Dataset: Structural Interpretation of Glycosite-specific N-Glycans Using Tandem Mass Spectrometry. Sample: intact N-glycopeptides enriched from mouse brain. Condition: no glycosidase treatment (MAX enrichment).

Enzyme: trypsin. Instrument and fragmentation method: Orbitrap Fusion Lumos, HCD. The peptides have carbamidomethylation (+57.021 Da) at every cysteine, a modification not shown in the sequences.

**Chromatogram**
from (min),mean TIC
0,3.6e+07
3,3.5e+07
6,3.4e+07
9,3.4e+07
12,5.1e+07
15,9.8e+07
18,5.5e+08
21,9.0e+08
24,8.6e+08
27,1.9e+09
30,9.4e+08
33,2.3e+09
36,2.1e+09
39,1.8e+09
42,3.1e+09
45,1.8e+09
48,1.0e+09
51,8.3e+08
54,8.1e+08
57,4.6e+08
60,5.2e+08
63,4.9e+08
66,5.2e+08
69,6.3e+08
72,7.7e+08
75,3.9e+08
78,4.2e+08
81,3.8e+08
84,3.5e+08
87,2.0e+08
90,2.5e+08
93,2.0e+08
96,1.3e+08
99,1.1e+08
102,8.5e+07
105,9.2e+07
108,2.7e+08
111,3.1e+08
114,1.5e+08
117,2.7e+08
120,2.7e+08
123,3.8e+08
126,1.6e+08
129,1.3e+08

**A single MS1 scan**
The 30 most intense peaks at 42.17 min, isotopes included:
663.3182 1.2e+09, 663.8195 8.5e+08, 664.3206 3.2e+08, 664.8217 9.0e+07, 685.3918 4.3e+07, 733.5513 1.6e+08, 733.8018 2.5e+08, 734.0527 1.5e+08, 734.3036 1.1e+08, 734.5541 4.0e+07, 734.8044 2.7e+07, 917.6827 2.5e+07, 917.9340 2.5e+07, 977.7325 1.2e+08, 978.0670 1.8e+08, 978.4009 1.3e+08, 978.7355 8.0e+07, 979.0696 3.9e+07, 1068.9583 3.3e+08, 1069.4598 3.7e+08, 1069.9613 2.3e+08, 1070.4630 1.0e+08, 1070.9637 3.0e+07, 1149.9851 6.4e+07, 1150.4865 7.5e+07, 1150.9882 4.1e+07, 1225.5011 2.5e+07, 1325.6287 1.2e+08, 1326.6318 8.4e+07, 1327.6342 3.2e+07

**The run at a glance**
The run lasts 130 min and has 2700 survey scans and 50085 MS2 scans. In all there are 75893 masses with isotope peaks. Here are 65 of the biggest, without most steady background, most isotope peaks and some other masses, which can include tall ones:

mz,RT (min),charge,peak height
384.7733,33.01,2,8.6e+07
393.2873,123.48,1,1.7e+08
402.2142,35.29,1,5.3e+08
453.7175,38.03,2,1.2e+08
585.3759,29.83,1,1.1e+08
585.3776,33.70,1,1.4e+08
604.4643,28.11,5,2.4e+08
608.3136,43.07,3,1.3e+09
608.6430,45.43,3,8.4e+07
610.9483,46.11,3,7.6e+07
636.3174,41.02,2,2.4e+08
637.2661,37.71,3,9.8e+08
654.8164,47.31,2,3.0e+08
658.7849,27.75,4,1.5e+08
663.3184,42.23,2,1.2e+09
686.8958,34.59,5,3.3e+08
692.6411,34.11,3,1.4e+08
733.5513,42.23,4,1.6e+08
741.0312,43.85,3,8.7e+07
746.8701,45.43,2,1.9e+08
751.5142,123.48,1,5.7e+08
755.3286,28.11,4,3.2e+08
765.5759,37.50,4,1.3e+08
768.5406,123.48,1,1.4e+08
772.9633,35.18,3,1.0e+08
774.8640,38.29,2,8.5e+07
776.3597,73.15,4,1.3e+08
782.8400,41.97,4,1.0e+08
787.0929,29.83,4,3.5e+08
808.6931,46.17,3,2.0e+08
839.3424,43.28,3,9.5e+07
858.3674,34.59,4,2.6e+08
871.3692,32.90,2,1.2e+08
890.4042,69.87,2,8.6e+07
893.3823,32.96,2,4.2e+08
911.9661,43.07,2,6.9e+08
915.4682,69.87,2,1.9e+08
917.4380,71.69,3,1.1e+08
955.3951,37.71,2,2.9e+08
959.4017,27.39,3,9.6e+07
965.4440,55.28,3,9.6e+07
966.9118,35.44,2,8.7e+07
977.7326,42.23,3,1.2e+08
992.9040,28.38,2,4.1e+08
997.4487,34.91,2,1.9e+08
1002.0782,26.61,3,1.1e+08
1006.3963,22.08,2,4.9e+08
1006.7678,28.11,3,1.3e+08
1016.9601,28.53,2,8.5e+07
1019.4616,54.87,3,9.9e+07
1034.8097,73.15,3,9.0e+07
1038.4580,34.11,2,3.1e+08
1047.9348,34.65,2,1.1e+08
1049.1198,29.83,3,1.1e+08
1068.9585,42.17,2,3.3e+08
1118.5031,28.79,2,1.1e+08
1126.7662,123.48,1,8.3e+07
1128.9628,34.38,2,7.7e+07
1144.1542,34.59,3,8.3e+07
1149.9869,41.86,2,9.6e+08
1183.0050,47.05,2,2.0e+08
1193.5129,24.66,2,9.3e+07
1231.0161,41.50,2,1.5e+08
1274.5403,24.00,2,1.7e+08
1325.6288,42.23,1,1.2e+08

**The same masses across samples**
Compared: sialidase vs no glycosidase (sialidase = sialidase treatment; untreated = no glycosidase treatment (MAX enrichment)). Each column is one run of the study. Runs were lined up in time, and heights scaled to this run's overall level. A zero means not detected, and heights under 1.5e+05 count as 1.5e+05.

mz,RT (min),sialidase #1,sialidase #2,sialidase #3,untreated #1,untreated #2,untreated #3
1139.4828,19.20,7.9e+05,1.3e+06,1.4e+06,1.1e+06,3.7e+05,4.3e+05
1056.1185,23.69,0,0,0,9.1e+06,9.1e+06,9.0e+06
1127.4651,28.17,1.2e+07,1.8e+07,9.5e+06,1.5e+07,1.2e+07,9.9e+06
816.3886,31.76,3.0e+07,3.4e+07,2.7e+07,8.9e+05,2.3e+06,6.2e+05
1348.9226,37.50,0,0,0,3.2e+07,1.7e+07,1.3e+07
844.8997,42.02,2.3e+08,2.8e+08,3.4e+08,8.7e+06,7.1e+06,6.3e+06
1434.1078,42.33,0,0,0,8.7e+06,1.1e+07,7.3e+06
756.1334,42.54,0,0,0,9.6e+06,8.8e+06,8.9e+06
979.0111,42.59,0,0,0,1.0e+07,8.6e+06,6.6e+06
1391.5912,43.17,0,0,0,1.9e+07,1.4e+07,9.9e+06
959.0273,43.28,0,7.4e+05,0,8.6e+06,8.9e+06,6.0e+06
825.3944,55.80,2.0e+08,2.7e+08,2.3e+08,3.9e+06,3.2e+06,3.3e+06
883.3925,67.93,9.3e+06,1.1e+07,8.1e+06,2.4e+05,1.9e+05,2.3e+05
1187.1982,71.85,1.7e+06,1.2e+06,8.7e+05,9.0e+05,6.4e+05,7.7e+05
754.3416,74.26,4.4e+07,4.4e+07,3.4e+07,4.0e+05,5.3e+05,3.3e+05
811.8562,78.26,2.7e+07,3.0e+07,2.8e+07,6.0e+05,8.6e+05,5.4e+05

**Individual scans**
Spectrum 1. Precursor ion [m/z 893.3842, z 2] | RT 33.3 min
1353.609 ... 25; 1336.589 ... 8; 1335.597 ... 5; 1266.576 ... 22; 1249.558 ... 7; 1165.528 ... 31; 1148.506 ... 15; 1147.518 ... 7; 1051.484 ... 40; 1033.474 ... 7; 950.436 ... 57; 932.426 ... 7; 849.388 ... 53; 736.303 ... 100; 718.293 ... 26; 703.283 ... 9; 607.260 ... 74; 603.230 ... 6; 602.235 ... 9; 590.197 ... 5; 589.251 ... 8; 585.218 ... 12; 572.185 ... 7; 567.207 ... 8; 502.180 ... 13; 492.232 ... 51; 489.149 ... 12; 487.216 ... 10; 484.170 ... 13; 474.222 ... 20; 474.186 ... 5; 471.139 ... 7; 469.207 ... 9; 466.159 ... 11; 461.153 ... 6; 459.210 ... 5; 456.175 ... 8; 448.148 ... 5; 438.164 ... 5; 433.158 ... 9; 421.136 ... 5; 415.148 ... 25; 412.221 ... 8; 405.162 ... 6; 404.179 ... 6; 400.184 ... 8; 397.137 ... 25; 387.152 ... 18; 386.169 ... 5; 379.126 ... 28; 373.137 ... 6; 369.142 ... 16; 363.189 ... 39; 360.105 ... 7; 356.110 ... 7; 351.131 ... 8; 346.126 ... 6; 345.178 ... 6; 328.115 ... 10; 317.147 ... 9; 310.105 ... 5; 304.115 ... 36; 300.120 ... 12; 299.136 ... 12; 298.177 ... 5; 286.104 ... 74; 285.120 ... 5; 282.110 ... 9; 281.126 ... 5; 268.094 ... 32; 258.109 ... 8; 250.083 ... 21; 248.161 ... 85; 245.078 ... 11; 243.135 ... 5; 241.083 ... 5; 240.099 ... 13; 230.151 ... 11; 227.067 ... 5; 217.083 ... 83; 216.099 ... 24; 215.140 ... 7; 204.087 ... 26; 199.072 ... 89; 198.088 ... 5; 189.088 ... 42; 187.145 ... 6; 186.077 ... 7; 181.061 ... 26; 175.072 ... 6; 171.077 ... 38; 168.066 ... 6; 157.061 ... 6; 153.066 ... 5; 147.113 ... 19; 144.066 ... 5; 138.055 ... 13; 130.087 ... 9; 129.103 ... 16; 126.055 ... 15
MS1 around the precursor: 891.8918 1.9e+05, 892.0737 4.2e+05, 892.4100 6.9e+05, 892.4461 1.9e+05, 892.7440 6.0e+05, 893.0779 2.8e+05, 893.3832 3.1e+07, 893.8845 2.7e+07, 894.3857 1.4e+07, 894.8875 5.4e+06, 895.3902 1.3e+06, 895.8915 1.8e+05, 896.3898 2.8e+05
Identified fragments: 147.11 (y1) | 248.16 (y2) | 363.19 (y3) | 492.23 (y4) | 607.26 (y5) | 736.30 (y6) | 849.39 (y7) | 950.44 (y8) | 1051.48 (y9) | 1165.53 (y10) | 1266.58 (y11) | 1353.61 (y12) | 217.08 (b2) | 304.12 (b3) | 433.16 (b4) | 129.10 (y1-H2O) | 130.09 (y1-NH3) | 230.15 (y2-H2O) | 345.18 (y3-H2O) | 474.22 (y4-H2O) | 589.25 (y5-H2O) | 718.29 (y6-H2O) | 932.43 (y8-H2O) | 1033.47 (y9-H2O) | 1147.52 (y10-H2O) | 1148.51 (y10-NH3) | 1249.56 (y11-NH3) | 1335.60 (y12-H2O) | 1336.59 (y12-NH3) | 199.07 (b2-H2O) | 286.10 (b3-H2O) | 415.15 (b4-H2O) | 502.18 (b5-H2O) | 603.23 (b6-H2O) | 189.09 (a2) | 405.16 (a4) | 157.06 (int SS-H2O) | 175.07 (int SS) | 187.15 (int TI-CO) | 198.09 (int TN-H2O) | 215.14 (int TI) | 216.10 (int TN) | 227.07 (int ED-H2O) | 243.14 (int IE) | 245.08 (int ED) | 299.14 (int TNT-H2O) | 317.15 (int TNT) | 328.12 (int EDT-H2O) | 346.13 (int EDT) | 360.11 (int DED) | 404.18 (int STNT) | 459.21 (int TIED) | 461.15 (int DEDT) | 489.15 (int EDED)
Shortlist:
#1 ESSESTNTTIEDEDTK (99%)
Protein: Calcium/calmodulin-dependent protein kinase type II subunit alpha (Camk2a, P11798)

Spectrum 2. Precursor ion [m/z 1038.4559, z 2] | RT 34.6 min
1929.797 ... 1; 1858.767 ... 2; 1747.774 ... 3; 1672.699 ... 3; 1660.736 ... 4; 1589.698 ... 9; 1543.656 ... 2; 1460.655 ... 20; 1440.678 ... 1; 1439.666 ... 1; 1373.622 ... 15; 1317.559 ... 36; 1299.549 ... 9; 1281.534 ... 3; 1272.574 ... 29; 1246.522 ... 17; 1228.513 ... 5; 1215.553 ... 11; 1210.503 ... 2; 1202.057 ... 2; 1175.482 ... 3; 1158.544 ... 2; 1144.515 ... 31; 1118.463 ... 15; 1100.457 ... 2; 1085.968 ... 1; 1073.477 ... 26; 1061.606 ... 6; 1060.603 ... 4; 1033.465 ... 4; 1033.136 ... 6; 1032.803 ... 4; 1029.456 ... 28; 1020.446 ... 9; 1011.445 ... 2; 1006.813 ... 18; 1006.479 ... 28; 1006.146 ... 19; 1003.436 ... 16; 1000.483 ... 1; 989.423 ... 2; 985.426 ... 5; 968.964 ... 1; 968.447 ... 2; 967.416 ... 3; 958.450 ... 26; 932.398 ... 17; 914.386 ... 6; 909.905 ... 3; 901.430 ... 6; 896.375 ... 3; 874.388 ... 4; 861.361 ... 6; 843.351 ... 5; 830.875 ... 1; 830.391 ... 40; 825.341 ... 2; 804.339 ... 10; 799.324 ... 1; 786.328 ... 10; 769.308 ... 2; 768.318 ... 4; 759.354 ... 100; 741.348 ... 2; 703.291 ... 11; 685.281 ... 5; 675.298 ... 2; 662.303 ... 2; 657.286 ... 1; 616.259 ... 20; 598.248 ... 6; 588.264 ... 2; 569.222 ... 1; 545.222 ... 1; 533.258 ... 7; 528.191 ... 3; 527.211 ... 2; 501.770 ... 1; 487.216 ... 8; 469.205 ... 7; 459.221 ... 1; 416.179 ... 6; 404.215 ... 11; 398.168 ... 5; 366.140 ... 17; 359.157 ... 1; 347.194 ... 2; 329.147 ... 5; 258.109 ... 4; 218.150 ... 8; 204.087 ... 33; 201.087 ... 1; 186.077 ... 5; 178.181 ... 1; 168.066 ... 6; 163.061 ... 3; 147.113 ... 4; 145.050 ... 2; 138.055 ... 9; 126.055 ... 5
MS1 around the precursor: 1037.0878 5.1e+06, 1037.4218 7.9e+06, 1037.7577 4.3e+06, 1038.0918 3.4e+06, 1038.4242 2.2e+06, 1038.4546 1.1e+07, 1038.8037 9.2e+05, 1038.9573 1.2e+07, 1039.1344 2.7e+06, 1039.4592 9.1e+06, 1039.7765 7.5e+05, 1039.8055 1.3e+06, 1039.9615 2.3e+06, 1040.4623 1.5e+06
Identified fragments: 147.11 (y1) | 218.15 (y2) | 347.19 (y3) | 404.22 (y4) | 533.26 (y5) | 662.30 (y6) | 759.35 (y7) | 830.39 (y8) | 901.43 (y9) | 958.45 (y10) | 1073.48 (y11) | 1144.52 (y12) | 1215.55 (y13) | 1272.57 (y14) | 1373.62 (y15) | 1460.66 (y16) | 1589.70 (y17) | 1660.74 (y18) | 830.88 (y18++) | 1747.77 (y19) | 874.39 (y19++) | 909.91 (y20++) | 258.11 (b3) | 329.15 (b4) | 416.18 (b5) | 487.22 (b6) | 616.26 (b7) | 703.29 (b8) | 804.34 (b9) | 861.36 (b10) | 932.40 (b11) | 1003.44 (b12) | 1118.46 (b13) | 1175.48 (b14) | 1246.52 (b15) | 1317.56 (b16) | 1543.66 (b18) | 1672.70 (b19) | 1858.77 (b21) | 1929.80 (b22) | 741.35 (y7-H2O) | 398.17 (b5-H2O) | 469.21 (b6-H2O) | 598.25 (b7-H2O) | 685.28 (b8-H2O) | 786.33 (b9-H2O) | 843.35 (b10-H2O) | 914.39 (b11-H2O) | 985.43 (b12-H2O) | 1100.46 (b13-H2O) | 1228.51 (b15-H2O) | 1299.55 (b16-H2O) | 459.22 (a6) | 588.26 (a7) | 675.30 (a8) | 1029.46 (prec-H2O++) | 201.09 (int EA) | 359.16 (int EASA)
Shortlist:
#1 AGEASAESTGAADGAAPEEGEAK (99%)
Protein: Brain acid soluble protein 1 (Basp1, Q91XV3)

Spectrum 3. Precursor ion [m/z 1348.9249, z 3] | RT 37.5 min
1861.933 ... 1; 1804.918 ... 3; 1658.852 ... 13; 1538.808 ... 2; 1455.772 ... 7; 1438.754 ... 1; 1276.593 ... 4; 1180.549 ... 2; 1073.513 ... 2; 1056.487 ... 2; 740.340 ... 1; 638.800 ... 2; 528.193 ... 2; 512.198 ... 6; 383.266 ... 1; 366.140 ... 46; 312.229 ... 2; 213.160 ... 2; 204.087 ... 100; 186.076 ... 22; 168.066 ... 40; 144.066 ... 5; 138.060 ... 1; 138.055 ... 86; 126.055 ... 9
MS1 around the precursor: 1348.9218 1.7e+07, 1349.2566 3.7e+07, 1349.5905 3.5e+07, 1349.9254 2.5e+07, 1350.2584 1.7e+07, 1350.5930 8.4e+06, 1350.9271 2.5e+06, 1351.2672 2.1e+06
Identified fragments: 1073.51 (y10) | 213.16 (b2) | 312.23 (b3) | 383.27 (b4) | 1056.49 (y10-NH3) | 138.06 (oxonium HexNAc fragment) | 144.07 (oxonium HexNAc fragment) | 168.07 (oxonium HexNAc-2H2O) | 186.08 (oxonium HexNAc-H2O) | 204.09 (oxonium HexNAc) | 366.14 (oxonium HexHexNAc) | 512.20 (oxonium HexHexNAcFuc) | 528.19 (oxonium Hex2HexNAc) | 1455.77 (Y0) | 1658.85 (Y1) | 1804.92 (Y1+Fuc) | 1861.93 (Y2)
Shortlist:
#1 VLVAPPSEEANTTK carrying about 2588 Da of N-glycan of unsettled composition, taking the precursor as the M+1 isotope peak (90%)
Protein: Excitatory amino acid transporter 2 (Slc1a2, P43006)

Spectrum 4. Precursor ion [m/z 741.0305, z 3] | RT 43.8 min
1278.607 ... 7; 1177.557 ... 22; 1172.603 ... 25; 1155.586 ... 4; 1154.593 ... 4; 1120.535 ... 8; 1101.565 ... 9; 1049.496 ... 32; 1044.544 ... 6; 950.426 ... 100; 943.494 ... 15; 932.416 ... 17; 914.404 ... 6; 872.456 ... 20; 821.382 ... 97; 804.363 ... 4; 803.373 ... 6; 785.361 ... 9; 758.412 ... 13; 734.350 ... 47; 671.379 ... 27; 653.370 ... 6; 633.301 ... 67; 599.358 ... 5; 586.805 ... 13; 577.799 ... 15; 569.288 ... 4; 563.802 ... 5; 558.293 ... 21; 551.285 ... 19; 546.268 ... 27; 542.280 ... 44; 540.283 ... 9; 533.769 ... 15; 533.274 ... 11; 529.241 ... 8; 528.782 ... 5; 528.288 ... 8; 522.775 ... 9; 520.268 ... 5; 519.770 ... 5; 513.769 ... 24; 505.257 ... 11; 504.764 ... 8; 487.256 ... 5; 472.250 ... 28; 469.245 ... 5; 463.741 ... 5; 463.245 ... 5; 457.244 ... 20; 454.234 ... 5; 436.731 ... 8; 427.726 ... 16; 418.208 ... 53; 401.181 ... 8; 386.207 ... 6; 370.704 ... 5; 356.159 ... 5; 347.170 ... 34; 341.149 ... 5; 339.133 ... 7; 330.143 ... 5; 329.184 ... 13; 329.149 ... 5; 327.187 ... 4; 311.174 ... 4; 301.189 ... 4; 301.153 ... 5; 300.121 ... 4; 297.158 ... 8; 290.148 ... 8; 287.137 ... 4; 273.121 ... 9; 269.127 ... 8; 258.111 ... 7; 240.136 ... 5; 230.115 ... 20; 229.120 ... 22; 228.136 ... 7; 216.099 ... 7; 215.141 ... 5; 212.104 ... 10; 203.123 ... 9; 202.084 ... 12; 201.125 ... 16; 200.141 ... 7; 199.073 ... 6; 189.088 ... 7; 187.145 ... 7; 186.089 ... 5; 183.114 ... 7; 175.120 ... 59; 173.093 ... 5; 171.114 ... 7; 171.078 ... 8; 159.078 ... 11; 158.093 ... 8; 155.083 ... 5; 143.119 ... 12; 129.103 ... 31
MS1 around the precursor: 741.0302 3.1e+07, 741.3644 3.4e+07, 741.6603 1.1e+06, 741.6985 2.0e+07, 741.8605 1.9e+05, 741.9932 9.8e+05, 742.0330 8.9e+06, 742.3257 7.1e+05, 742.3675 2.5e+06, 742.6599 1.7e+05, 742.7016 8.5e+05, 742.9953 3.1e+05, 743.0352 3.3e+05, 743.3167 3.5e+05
Identified fragments: 175.12 (y1) | 290.15 (y2) | 347.17 (y3) | 418.21 (y4) | 546.27 (y5) | 633.30 (y6) | 734.35 (y7) | 821.38 (y8) | 950.43 (y9) | 1049.50 (y10) | 1120.54 (y11) | 1177.56 (y12) | 1278.61 (y13) | 200.14 (b2) | 329.18 (b3) | 386.21 (b4) | 457.24 (b5) | 558.29 (b6) | 671.38 (b7) | 758.41 (b8) | 872.46 (b9) | 436.73 (b9++) | 943.49 (b10) | 472.25 (b10++) | 1044.54 (b11) | 522.78 (b11++) | 1101.57 (b12) | 551.29 (b12++) | 1172.60 (b13) | 586.81 (b13++) | 158.09 (y1-NH3) | 273.12 (y2-NH3) | 330.14 (y3-NH3) | 401.18 (y4-NH3) | 529.24 (y5-NH3) | 803.37 (y8-H2O) | 804.36 (y8-NH3) | 932.42 (y9-H2O) | 183.11 (b2-NH3) | 311.17 (b3-H2O) | 540.28 (b6-H2O) | 653.37 (b7-H2O) | 327.19 (b7-H2O++) | 370.70 (b8-H2O++) | 427.73 (b9-H2O++) | 463.25 (b10-H2O++) | 463.74 (b10-NH3++) | 513.77 (b11-H2O++) | 542.28 (b12-H2O++) | 1154.59 (b13-H2O) | 577.80 (b13-H2O++) | 301.19 (a3) | 143.12 (int AV-CO) | 155.08 (int AT-H2O) | 159.08 (int TG) | 171.08 (int ST-H2O) | 171.11 (int AV) | 173.09 (int AT) | 186.09 (int NA) | 187.15 (int TL-CO) | 189.09 (int ST) | 201.13 (int LS) | 202.08 (int SN) | 212.10 (int GAT-H2O) | 215.14 (int TL) | 216.10 (int SQ) | 228.14 (int GAV) | 229.12 (int VE) | 230.12 (int GAT) | 258.11 (int AEG) | 269.13 (int NAT-H2O) | 287.14 (int NAT) | 301.15 (int ATGA) | 329.15 (int AEGA) | 1155.59 (b13-H2O isotope)
Shortlist:
#1 KAEGATLSNATGAVESTSQAGDR (99%)
Protein: Protein kinase C and casein kinase substrate in neurons protein 1 (Pacsin1, Q61644)

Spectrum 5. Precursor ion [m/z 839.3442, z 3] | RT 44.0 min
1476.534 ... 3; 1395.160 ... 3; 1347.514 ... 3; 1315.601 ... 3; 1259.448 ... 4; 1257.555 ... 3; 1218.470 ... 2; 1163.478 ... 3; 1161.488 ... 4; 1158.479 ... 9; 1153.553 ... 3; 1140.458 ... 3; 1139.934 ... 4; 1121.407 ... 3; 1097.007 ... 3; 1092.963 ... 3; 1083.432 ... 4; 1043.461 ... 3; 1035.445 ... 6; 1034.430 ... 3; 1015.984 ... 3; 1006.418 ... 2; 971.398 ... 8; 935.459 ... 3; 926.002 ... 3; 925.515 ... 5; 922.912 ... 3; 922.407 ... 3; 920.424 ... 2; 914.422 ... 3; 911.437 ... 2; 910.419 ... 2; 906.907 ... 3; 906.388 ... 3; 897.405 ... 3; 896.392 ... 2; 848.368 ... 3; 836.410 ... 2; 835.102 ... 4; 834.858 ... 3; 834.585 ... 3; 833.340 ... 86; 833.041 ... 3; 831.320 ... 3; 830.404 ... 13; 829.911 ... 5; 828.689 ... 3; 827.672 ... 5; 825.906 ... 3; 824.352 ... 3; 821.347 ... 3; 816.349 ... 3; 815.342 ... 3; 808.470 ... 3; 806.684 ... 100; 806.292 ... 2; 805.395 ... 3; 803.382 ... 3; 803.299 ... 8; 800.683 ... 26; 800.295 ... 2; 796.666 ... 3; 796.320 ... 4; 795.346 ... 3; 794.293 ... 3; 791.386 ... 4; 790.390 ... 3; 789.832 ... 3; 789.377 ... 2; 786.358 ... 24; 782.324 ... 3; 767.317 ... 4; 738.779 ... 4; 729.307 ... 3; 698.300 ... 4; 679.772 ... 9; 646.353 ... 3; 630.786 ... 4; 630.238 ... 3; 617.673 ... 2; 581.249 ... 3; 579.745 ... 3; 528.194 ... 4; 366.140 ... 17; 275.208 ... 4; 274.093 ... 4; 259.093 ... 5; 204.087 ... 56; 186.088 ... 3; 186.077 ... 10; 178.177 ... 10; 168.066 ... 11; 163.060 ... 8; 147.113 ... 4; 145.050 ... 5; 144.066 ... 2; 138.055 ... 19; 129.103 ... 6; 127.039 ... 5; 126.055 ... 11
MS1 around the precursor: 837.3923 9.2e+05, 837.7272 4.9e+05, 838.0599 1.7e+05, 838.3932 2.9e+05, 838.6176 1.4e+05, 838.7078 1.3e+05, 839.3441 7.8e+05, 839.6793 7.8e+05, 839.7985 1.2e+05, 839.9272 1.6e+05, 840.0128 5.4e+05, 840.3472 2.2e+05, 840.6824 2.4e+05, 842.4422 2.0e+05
Identified fragments: 147.11 (y1) | 275.21 (y2) | 791.39 (y6) | 920.42 (y7) | 1035.45 (y8) | 1259.45 (y10) | 630.24 (y10++) | 679.77 (y11++) | 971.40 (y16++) | 1092.96 (y18++) | 767.32 (y19+++) | 914.42 (b8) | 1043.46 (b9) | 1158.48 (b10) | 579.75 (b10++) | 1257.56 (b11) | 1121.41 (b19++) | 129.10 (y1-H2O) | 1161.49 (y10-H3PO4) | 581.25 (y10-H3PO4++) | 630.79 (y11-H3PO4++) | 922.41 (y16-H3PO4++) | 896.39 (b8-H2O) | 1140.46 (b10-H2O) | 806.68 (prec-H3PO4+++) | 833.34 (prec-H2O+++) | 922.91 (y16-H3PO4++ isotope)
Shortlist:
#1 ESDDKPEIEDVGS[Phospho]DEEEEEKK (95%)
Protein: Heat shock protein HSP 90-alpha (Hsp90aa1, P07901)

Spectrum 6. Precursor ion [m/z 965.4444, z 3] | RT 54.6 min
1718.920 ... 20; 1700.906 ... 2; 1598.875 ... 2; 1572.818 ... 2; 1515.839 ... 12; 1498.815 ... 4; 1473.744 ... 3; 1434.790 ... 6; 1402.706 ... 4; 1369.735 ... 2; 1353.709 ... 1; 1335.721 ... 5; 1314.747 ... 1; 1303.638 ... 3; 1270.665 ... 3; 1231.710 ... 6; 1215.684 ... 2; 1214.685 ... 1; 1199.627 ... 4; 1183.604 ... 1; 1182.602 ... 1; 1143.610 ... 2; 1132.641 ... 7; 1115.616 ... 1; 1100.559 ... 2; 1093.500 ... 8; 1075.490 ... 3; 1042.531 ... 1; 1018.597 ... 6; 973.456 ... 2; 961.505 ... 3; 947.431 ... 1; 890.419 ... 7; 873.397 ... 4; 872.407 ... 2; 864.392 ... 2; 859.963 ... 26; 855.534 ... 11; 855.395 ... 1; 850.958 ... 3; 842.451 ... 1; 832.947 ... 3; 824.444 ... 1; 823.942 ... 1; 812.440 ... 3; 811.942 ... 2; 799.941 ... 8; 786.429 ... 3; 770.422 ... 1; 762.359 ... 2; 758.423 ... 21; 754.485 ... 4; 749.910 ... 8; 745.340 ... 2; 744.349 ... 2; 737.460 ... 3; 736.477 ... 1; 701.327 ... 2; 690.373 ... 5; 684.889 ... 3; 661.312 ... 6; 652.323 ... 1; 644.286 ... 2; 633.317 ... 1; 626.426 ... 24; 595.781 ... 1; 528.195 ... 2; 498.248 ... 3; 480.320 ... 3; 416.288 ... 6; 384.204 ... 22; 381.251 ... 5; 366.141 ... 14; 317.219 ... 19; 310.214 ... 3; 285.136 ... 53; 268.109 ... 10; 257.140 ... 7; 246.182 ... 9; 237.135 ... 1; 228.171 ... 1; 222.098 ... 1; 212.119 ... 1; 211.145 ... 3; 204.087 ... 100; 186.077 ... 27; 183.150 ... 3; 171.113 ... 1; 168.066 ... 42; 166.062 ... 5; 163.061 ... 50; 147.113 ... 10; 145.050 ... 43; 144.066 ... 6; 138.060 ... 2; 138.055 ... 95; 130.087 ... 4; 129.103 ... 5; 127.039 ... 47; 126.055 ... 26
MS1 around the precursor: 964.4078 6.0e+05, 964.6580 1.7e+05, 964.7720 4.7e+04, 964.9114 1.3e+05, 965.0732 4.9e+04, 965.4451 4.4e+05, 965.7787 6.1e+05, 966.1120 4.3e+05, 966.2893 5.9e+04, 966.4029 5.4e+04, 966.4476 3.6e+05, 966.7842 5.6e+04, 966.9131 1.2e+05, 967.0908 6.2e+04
Identified fragments: 147.11 (y1) | 246.18 (y2) | 762.36 (y7) | 1303.64 (y12) | 652.32 (y12++) | 1402.71 (y13) | 1515.84 (y14) | 758.42 (y14++) | 129.10 (y1-H2O) | 130.09 (y1-NH3) | 228.17 (y2-H2O) | 745.34 (y7-NH3) | 1498.82 (y14-NH3) | 749.91 (y14-NH3++) | 1093.50 (b19-H2O++)
Shortlist:
#1 NYM[Oxidation]SNPSYNYEIVNRASLACGPMVK (90%)
Protein: Cytoplasmic dynein 1 heavy chain 1 (Dync1h1, Q9JHU4)

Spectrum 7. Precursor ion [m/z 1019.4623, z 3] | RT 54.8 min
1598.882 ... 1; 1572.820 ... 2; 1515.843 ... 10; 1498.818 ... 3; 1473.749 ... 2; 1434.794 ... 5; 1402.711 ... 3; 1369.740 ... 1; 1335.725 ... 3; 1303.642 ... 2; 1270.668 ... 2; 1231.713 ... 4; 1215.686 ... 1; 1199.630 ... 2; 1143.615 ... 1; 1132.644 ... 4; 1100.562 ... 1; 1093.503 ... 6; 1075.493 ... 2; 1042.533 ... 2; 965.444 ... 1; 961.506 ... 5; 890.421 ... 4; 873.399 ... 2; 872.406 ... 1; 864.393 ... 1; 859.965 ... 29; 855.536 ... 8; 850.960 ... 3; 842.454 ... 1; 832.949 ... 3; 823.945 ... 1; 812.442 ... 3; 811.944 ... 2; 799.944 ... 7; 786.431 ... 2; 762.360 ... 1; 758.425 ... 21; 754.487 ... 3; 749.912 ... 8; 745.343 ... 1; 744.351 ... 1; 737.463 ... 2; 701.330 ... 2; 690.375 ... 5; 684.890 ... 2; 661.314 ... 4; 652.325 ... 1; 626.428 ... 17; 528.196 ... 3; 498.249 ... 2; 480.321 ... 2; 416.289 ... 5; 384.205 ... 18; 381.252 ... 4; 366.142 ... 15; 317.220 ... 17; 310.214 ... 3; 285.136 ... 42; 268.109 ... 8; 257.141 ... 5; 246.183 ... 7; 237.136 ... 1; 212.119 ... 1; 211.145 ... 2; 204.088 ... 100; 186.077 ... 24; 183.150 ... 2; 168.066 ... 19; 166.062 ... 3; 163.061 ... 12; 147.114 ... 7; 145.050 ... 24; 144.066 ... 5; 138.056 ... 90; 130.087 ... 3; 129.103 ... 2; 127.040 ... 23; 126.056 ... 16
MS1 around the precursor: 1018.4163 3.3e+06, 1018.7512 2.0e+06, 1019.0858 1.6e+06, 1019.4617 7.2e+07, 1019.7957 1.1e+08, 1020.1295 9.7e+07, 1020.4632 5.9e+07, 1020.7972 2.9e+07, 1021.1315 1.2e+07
Identified fragments: 147.11 (y1) | 246.18 (y2) | 317.22 (y3) | 416.29 (y4) | 626.43 (y6) | 754.49 (y7) | 855.54 (y8) | 1132.64 (y10) | 1231.71 (y11) | 684.89 (y12++) | 285.14 (b2) | 384.21 (b3) | 498.25 (b4) | 661.31 (b5) | 762.36 (b6) | 890.42 (b7) | 1100.56 (b9) | 1199.63 (b10) | 1270.67 (b11) | 1369.74 (b12) | 129.10 (y1-H2O) | 130.09 (y1-NH3) | 737.46 (y7-NH3) | 744.35 (b6-H2O) | 745.34 (b6-NH3) | 872.41 (b7-H2O) | 873.40 (b7-NH3) | 257.14 (a2) | 138.06 (oxonium HexNAc fragment) | 144.07 (oxonium HexNAc fragment) | 168.07 (oxonium HexNAc-2H2O) | 186.08 (oxonium HexNAc-H2O) | 204.09 (oxonium HexNAc) | 366.14 (oxonium HexHexNAc) | 528.20 (oxonium Hex2HexNAc) | 758.43 (Y0++) | 859.97 (Y1++) | 961.51 (Y2++) | 1042.53 (Y3++) | 1515.84 (Y0) | 183.15 (int PL-CO) | 211.15 (int PL) | 237.14 (int HV) | 310.21 (int PLV) | 381.25 (int PLVA) | 480.32 (int PLVAV)
Shortlist:
#1 FHVN[Glycan:HexNAc2Hex7]YTQPLVAVK (90%)
Protein: Sodium/potassium-transporting ATPase subunit beta-2 (Atp1b2, P14231)

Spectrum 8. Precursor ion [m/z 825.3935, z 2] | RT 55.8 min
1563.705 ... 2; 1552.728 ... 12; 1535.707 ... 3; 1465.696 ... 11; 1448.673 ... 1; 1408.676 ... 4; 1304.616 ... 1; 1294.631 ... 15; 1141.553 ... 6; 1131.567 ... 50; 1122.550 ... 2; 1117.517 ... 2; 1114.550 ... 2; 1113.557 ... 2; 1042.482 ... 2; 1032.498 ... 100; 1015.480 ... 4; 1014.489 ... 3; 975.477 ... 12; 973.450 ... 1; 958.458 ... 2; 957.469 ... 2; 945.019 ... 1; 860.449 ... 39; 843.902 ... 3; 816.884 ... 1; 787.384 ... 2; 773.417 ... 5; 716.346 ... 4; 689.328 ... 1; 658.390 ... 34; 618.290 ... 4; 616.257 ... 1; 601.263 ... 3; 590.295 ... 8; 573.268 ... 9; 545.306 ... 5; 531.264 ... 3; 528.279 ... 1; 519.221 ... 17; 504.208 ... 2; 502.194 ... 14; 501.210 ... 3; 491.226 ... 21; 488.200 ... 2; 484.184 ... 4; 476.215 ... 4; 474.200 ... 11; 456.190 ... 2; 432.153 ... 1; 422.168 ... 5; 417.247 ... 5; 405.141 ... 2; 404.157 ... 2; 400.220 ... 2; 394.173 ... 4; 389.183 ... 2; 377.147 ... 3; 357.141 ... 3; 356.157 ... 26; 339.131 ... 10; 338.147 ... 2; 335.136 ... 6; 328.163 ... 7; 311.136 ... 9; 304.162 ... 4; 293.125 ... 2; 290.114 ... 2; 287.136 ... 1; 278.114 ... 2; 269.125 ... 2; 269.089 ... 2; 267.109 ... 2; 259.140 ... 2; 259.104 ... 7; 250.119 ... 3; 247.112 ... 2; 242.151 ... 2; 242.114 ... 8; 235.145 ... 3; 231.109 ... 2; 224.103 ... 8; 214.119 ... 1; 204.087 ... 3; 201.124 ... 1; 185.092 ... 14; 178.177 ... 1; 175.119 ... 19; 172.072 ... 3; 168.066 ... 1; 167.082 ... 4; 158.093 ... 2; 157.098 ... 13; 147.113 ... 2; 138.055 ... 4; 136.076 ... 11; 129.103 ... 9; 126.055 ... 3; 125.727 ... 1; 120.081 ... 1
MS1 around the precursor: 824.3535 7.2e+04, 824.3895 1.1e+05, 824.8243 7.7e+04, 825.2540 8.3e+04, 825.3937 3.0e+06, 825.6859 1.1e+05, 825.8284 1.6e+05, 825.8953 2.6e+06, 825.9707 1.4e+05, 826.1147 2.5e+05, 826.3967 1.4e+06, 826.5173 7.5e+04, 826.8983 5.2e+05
Identified fragments: 175.12 (y1) | 304.16 (y2) | 417.25 (y3) | 545.31 (y4) | 658.39 (y5) | 773.42 (y6) | 860.45 (y7) | 975.48 (y8) | 1032.50 (y9) | 1131.57 (y10) | 1294.63 (y11) | 1408.68 (y12) | 1465.70 (y13) | 1552.73 (y14) | 185.09 (b2) | 242.11 (b3) | 356.16 (b4) | 519.22 (b5) | 618.29 (b6) | 158.09 (y1-NH3) | 287.14 (y2-NH3) | 400.22 (y3-NH3) | 528.28 (y4-NH3) | 957.47 (y8-H2O) | 958.46 (y8-NH3) | 1014.49 (y9-H2O) | 1015.48 (y9-NH3) | 1113.56 (y10-H2O) | 1114.55 (y10-NH3) | 1448.67 (y13-NH3) | 1535.71 (y14-NH3) | 167.08 (b2-H2O) | 224.10 (b3-H2O) | 338.15 (b4-H2O) | 339.13 (b4-NH3) | 501.21 (b5-H2O) | 502.19 (b5-NH3) | 601.26 (b6-NH3) | 157.10 (a2) | 214.12 (a3) | 328.16 (a4) | 491.23 (a5) | 590.30 (a6) | 816.88 (prec-NH3++) | 172.07 (int GN) | 242.15 (int LQ) | 250.12 (int NY-CO) | 259.10 (int SGN) | 278.11 (int NY) | 335.14 (int GNY) | 422.17 (int SGNY) | 136.08 (imm. Y)
Shortlist:
#1 PSGNYVGDSDLQLER (99%)
Protein: Tubulin beta-3 chain (Tubb3, Q9ERD7) (or a close relative)

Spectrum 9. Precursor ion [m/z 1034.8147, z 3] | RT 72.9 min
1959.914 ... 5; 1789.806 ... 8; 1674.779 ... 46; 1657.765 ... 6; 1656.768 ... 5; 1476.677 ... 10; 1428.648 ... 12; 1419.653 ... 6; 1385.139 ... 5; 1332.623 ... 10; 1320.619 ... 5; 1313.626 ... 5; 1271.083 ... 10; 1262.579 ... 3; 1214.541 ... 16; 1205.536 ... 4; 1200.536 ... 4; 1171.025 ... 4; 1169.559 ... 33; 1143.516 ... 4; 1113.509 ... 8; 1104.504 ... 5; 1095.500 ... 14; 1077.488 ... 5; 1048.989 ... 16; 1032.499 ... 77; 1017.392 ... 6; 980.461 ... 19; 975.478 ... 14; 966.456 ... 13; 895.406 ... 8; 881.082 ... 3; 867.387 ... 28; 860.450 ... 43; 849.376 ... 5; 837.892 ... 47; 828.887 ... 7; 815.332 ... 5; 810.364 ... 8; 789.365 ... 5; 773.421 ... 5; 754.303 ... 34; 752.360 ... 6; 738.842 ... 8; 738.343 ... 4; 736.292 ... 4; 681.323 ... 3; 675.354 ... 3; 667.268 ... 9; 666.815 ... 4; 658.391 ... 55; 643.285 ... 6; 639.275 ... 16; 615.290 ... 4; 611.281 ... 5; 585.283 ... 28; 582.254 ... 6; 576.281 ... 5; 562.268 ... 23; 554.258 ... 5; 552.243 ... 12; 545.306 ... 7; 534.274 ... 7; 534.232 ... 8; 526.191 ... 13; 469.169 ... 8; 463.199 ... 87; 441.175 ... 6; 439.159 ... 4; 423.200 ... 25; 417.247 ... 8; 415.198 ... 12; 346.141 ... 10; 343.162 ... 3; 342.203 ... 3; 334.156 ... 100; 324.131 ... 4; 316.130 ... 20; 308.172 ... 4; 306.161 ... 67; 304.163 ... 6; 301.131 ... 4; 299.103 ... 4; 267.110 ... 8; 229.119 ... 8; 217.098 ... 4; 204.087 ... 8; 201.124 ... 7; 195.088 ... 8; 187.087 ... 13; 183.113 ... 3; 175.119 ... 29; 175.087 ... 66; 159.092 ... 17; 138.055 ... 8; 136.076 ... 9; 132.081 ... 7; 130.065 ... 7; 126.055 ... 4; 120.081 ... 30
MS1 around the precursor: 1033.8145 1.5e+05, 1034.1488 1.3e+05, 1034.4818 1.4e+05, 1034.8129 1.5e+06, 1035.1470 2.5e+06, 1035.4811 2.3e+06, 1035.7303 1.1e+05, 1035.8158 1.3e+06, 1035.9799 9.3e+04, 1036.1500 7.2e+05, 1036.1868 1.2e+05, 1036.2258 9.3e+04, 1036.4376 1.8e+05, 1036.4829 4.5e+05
Identified fragments: 175.12 (y1) | 304.16 (y2) | 417.25 (y3) | 545.31 (y4) | 658.39 (y5) | 773.42 (y6) | 860.45 (y7) | 975.48 (y8) | 1032.50 (y9) | 1169.56 (y10) | 585.28 (y10++) | 1332.62 (y11) | 666.82 (y11++) | 1419.65 (y12) | 1476.68 (y13) | 738.84 (y13++) | 789.37 (y14++) | 1674.78 (y15) | 837.89 (y15++) | 1789.81 (y16) | 895.41 (y16++) | 1959.91 (y18) | 980.46 (y18++) | 1048.99 (y19++) | 1113.51 (y20++) | 1171.03 (y21++) | 1214.54 (y22++) | 1271.08 (y23++) | 1320.62 (y24++) | 1385.14 (y25++) | 334.16 (b2) | 463.20 (b3) | 562.27 (b4) | 675.35 (b5) | 1143.52 (b9) | 1200.54 (b10) | 1313.63 (b11) | 1428.65 (b12) | 576.28 (y10-H2O++) | 1656.77 (y15-H2O) | 1657.77 (y15-NH3) | 828.89 (y15-H2O++) | 1104.50 (y20-H2O++) | 1205.54 (y22-H2O++) | 1262.58 (y23-NH3++) | 306.16 (a2) | 534.27 (a4) | 183.11 (int IS-H2O) | 195.09 (int HG) | 201.12 (int IS) | 229.12 (int EV) | 267.11 (int EH) | 301.13 (int YH) | 308.17 (int HGI) | 316.13 (int WE) | 324.13 (int EHG) | 342.20 (int EVI) | 343.16 (int PTGS) | 415.20 (int WEV) | 423.20 (int HGID) | 439.16 (int DEHG) | 469.17 (int SDEH) | 643.29 (int PTGSYH) | 120.08 (imm. F) | 136.08 (imm. Y) | 159.09 (imm. W)
Shortlist:
#1 FWEVISDEHGIDPTGSYHGDSDLQLER (99%)
Protein: Tubulin beta-2B chain (Tubb2b, Q9CWF2) (or a close relative)

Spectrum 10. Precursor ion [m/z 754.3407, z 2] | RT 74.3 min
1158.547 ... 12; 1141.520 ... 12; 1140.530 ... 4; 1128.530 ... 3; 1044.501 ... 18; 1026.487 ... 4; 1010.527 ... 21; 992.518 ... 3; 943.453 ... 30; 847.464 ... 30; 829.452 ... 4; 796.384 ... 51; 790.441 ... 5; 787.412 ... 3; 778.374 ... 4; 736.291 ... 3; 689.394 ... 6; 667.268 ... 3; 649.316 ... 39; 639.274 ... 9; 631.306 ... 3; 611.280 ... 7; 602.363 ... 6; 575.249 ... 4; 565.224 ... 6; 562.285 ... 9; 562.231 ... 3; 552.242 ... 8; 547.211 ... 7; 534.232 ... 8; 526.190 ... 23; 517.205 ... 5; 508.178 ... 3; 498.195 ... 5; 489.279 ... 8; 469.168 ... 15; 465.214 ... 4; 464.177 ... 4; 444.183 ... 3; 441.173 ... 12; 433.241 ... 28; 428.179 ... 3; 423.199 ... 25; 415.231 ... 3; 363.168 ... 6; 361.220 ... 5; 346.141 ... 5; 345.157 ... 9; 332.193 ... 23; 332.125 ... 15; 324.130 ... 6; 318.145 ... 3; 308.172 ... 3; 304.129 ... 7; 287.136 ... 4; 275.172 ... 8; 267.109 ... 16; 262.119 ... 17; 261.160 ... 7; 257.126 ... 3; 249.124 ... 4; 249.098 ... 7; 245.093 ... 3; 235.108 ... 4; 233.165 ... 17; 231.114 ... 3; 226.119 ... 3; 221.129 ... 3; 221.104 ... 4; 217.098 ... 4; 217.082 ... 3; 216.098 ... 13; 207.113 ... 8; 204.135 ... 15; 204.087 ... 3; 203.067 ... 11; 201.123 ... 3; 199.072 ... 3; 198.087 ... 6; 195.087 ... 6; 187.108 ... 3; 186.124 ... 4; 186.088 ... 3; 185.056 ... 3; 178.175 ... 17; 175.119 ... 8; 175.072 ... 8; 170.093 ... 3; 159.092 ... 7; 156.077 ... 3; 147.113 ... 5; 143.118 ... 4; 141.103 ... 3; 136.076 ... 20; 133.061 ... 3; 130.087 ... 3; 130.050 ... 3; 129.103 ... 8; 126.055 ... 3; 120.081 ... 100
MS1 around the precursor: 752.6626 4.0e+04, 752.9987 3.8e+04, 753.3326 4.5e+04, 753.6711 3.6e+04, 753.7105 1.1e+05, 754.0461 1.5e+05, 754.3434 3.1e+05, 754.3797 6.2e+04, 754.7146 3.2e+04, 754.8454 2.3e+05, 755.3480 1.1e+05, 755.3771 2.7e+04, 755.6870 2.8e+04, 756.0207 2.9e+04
Identified fragments: 147.11 (y1) | 204.14 (y2) | 275.17 (y3) | 332.19 (y4) | 433.24 (y5) | 562.29 (y6) | 649.32 (y7) | 796.38 (y8) | 943.45 (y9) | 1044.50 (y10) | 1158.55 (y11) | 203.07 (b2) | 464.18 (b4) | 565.22 (b5) | 129.10 (y1-H2O) | 130.09 (y1-NH3) | 186.12 (y2-H2O) | 187.11 (y2-NH3) | 415.23 (y5-H2O) | 631.31 (y7-H2O) | 778.37 (y8-H2O) | 1026.49 (y10-H2O) | 1140.53 (y11-H2O) | 1141.52 (y11-NH3) | 185.06 (b2-H2O) | 332.13 (b3-H2O) | 547.21 (b5-H2O) | 175.07 (a2) | 186.09 (int GAG) | 198.09 (int NT-H2O) | 199.07 (int SE-H2O) | 207.11 (int SF-CO) | 216.10 (int NT) | 217.08 (int SE) | 217.10 (int SF-H2O) | 221.13 (int TF-CO) | 231.11 (int TF-H2O) | 235.11 (int SF) | 249.12 (int TF) | 262.12 (int FN) | 287.14 (int TGAG) | 345.16 (int FNT-H2O) | 363.17 (int FNT) | 120.08 (imm. F)
Shortlist:
#1 DSFNTFFSETGAGK (99%)
Protein: Tubulin alpha-1A chain (Tuba1a, P68369) (or a close relative)

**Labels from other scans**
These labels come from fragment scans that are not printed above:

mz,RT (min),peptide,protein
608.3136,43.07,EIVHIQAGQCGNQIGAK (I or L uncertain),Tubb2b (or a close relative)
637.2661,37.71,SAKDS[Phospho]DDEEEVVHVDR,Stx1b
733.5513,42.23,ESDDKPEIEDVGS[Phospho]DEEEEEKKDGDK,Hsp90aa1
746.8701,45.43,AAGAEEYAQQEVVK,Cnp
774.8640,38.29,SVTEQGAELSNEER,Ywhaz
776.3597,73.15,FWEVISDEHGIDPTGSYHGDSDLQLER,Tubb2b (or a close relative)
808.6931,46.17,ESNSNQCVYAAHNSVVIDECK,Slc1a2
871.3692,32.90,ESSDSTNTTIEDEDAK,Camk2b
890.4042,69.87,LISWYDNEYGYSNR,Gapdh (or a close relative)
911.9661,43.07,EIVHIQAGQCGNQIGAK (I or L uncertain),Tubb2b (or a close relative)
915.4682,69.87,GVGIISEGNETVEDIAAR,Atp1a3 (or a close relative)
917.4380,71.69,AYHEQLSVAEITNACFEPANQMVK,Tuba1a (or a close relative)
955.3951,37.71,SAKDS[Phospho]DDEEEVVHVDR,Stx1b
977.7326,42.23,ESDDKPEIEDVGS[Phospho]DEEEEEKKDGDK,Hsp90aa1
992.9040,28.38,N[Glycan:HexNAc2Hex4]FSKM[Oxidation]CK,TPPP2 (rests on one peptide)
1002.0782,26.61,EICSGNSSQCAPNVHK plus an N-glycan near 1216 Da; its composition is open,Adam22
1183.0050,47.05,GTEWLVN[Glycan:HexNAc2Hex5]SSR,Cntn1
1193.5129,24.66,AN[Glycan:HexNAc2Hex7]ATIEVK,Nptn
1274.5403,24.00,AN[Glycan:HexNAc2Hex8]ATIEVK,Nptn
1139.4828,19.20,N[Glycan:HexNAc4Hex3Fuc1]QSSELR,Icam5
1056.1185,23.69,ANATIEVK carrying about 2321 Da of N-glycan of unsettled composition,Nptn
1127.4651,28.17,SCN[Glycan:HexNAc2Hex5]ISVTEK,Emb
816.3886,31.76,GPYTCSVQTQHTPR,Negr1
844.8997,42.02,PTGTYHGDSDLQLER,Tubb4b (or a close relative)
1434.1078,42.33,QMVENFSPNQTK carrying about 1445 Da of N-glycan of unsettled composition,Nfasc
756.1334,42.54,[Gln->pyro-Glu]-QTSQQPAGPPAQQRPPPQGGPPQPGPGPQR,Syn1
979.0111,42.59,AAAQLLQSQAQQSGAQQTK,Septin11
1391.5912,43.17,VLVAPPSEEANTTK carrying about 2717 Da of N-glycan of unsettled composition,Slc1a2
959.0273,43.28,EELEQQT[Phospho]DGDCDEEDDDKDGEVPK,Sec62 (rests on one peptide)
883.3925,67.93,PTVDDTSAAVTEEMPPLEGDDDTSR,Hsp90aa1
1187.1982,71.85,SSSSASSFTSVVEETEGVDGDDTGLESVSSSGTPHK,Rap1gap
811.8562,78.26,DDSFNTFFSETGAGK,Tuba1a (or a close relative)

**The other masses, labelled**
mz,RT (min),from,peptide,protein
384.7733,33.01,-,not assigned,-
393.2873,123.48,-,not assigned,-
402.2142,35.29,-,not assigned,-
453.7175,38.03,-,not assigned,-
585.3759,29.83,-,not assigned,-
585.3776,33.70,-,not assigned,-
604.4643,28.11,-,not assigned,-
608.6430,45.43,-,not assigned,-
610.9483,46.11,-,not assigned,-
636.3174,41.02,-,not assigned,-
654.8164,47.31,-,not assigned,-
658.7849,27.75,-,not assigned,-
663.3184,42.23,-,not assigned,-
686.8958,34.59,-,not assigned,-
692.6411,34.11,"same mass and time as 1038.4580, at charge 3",AGEASAESTGAADGAAPEEGEAK,Basp1
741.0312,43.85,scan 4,KAEGATLSNATGAVESTSQAGDR,Pacsin1
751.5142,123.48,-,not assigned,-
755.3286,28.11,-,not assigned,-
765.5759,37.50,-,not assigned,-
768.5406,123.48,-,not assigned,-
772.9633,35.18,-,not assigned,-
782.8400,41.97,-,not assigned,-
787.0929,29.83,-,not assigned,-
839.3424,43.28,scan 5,ESDDKPEIEDVGS[Phospho]DEEEEEKK,Hsp90aa1
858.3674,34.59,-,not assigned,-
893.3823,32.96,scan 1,ESSESTNTTIEDEDTK,Camk2a
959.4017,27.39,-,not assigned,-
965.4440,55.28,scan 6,NYM[Oxidation]SNPSYNYEIVNRASLACGPMVK,Dync1h1
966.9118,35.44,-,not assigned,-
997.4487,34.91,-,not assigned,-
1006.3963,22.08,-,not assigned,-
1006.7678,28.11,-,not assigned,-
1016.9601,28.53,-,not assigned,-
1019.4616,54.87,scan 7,FHVN[Glycan:HexNAc2Hex7]YTQPLVAVK,Atp1b2
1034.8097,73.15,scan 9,FWEVISDEHGIDPTGSYHGDSDLQLER,Tubb2b (or a close relative)
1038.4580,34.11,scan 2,AGEASAESTGAADGAAPEEGEAK,Basp1
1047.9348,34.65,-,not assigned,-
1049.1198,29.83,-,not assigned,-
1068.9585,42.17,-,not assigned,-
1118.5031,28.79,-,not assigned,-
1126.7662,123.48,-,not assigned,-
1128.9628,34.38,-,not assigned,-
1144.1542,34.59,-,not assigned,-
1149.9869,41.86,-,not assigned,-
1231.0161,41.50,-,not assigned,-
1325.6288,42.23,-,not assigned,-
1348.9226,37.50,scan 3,"VLVAPPSEEANTTK with an N-glycan of about 2588 Da, composition not settled, taking the precursor as the M+1 isotope peak",Slc1a2
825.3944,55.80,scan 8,PSGNYVGDSDLQLER,Tubb3 (or a close relative)
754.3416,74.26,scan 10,DSFNTFFSETGAGK,Tuba1a (or a close relative)

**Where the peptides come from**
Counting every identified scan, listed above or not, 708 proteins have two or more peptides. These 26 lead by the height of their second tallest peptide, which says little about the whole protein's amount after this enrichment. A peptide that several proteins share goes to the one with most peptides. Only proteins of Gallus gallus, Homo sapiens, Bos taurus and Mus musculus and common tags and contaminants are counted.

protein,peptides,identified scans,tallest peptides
"Tubulin beta-2B chain (Tubb2b, Q9CWF2) (or a close relative)",40,730,6.9e+08 1.3e+08 4.5e+07
"Heat shock protein HSP 90-alpha (Hsp90aa1, P07901)",13,43,1.6e+08 9.5e+07 1.1e+07
"Excitatory amino acid transporter 2 (Slc1a2, P43006)",9,114,2.0e+08 7.8e+07 2.9e+07
"Sodium/potassium-transporting ATPase subunit beta-2 (Atp1b2, P14231)",10,266,9.9e+07 7.1e+07 1.3e+07
"Contactin-1 (Cntn1, P12960)",14,212,2.0e+08 6.7e+07 1.0e+07
"Tubulin beta-4B chain (Tubb4b, P68372) (or a close relative)",14,318,5.4e+07 4.7e+07 1.5e+07
"Brain acid soluble protein 1 (Basp1, Q91XV3)",15,203,3.1e+08 4.4e+07 3.7e+07
"Sodium/potassium-transporting ATPase subunit alpha-3 (Atp1a3, Q6PIC6)",34,433,1.9e+08 4.2e+07 4.0e+07
"Tubulin alpha-1A chain (Tuba1a, P68369) (or a close relative)",35,1096,1.1e+08 3.8e+07 3.3e+07
"Disintegrin and metalloproteinase domain-containing protein 22 (Adam22, Q9R1V6)",5,57,1.1e+08 3.4e+07 1.5e+06
"Heat shock protein HSP 90-beta (Hsp90ab1, P11499)",10,29,4.3e+07 3.0e+07 7.2e+06
"Neuroplastin (Nptn, P97300)",8,277,1.7e+08 2.8e+07 2.1e+07
"Myristoylated alanine-rich C-kinase substrate (Marcks, P26645)",7,65,3.2e+07 2.8e+07 1.0e+07
"Endoplasmin (Hsp90b1, P08113)",8,32,3.6e+07 2.5e+07 1.5e+07
"Neurofilament medium polypeptide (Nefm, P08553)",22,159,3.3e+07 2.3e+07 2.2e+07
"Neurofascin (Nfasc, Q810U3)",14,68,5.8e+07 2.3e+07 9.6e+06
"Neurofilament heavy polypeptide (Nefh, P19246)",9,28,3.1e+07 2.3e+07 4.5e+06
"Microtubule-associated protein 2 (Map2, P20357)",21,343,2.4e+07 2.2e+07 5.4e+06
"Prenylcysteine oxidase 1 (Pcyox1, Q9CQF9)",6,19,2.4e+07 2.1e+07 2.1e+06
"Tyrosine-protein phosphatase non-receptor type substrate 1 (Sirpa, P97797)",13,99,5.2e+07 2.0e+07 1.1e+07
"Syntaxin-1B (Stx1b, P61264)",9,35,2.9e+08 1.9e+07 1.6e+07
"Cytochrome c, somatic (Cycs, P62897)",3,5,2.8e+07 1.7e+07 2.1e+05
"A-type potassium channel modulatory protein DPP6 (Dpp6, Q9Z218)",6,50,1.8e+07 1.6e+07 2.4e+06
"Fructose-bisphosphate aldolase A (Aldoa, P05064)",9,59,2.0e+07 1.5e+07 1.8e+06
"Non-selective voltage-gated ion channel VDAC1 (Vdac1, Q60932)",10,184,2.6e+07 1.4e+07 3.0e+06
"Neural cell adhesion molecule 2 (Ncam2, O35136)",3,14,4.1e+07 1.4e+07 4.0e+05

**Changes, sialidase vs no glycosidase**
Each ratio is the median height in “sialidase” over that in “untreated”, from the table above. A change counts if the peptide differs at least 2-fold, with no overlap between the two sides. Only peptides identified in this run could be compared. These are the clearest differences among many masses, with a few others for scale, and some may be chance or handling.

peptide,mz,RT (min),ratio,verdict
"DSFNTFFSETGAGK of Tubulin alpha-1A chain (Tuba1a, P68369)",754.3416,74.26,110,higher in sialidase
"PSGNYVGDSDLQLER of Tubulin beta-3 chain (Tubb3, Q9ERD7)",825.3944,55.80,70,higher in sialidase
"DDSFNTFFSETGAGK of Tubulin alpha-1A chain (Tuba1a, P68369)",811.8562,78.26,47,higher in sialidase
"PTVDDTSAAVTEEMPPLEGDDDTSR of Heat shock protein HSP 90-alpha (Hsp90aa1, P07901)",883.3925,67.93,40,higher in sialidase
"PTGTYHGDSDLQLER of Tubulin beta-4B chain (Tubb4b, P68372)",844.8997,42.02,39,higher in sialidase
"GPYTCSVQTQHTPR of Neuronal growth regulator 1 (Negr1, Q80Z24)",816.3886,31.76,34,higher in sialidase
"N[Glycan:HexNAc4Hex3Fuc1]QSSELR of Intercellular adhesion molecule 5 (Icam5, Q60625)",1139.4828,19.20,3,no clear change
"SSSSASSFTSVVEETEGVDGDDTGLESVSSSGTPHK of Rap1 GTPase-activating protein 1 (Rap1gap, A2ALS5)",1187.1982,71.85,1.6,no clear change
"SCN[Glycan:HexNAc2Hex5]ISVTEK of Embigin (Emb, P21995)",1127.4651,28.17,1,no clear change
"EELEQQT[Phospho]DGDCDEEDDDKDGEVPK of Translocation protein SEC62 (Sec62, Q8BU14)",959.0273,43.28,under 0.017,lower in sialidase
"AAAQLLQSQAQQSGAQQTK of Septin-11 (Septin11, Q8C1B7)",979.0111,42.59,under 0.017,"lower in sialidase, where it was not detected"
"QMVENFSPNQTK plus an N-glycan near 1445 Da; its composition is open of Neurofascin (Nfasc, Q810U3)",1434.1078,42.33,under 0.017,"lower in sialidase, where it was not detected"
"[Gln->pyro-Glu]-QTSQQPAGPPAQQRPPPQGGPPQPGPGPQR of Synapsin-1 (Syn1, O88935)",756.1334,42.54,under 0.017,"lower in sialidase, where it was not detected"
"ANATIEVK plus an N-glycan near 2321 Da; its composition is open of Neuroplastin (Nptn, P97300)",1056.1185,23.69,under 0.016,"lower in sialidase, where it was not detected"
"VLVAPPSEEANTTK, glycosylated (about 2717 Da of glycan, composition uncertain) of Excitatory amino acid transporter 2 (Slc1a2, P43006)",1391.5912,43.17,under 0.011,"lower in sialidase, where it was not detected"
"VLVAPPSEEANTTK with an N-glycan of about 2588 Da, composition not settled, taking the precursor as the M+1 isotope peak of Excitatory amino acid transporter 2 (Slc1a2, P43006)",1348.9226,37.50,under 0.0088,"lower in sialidase, where it was not detected"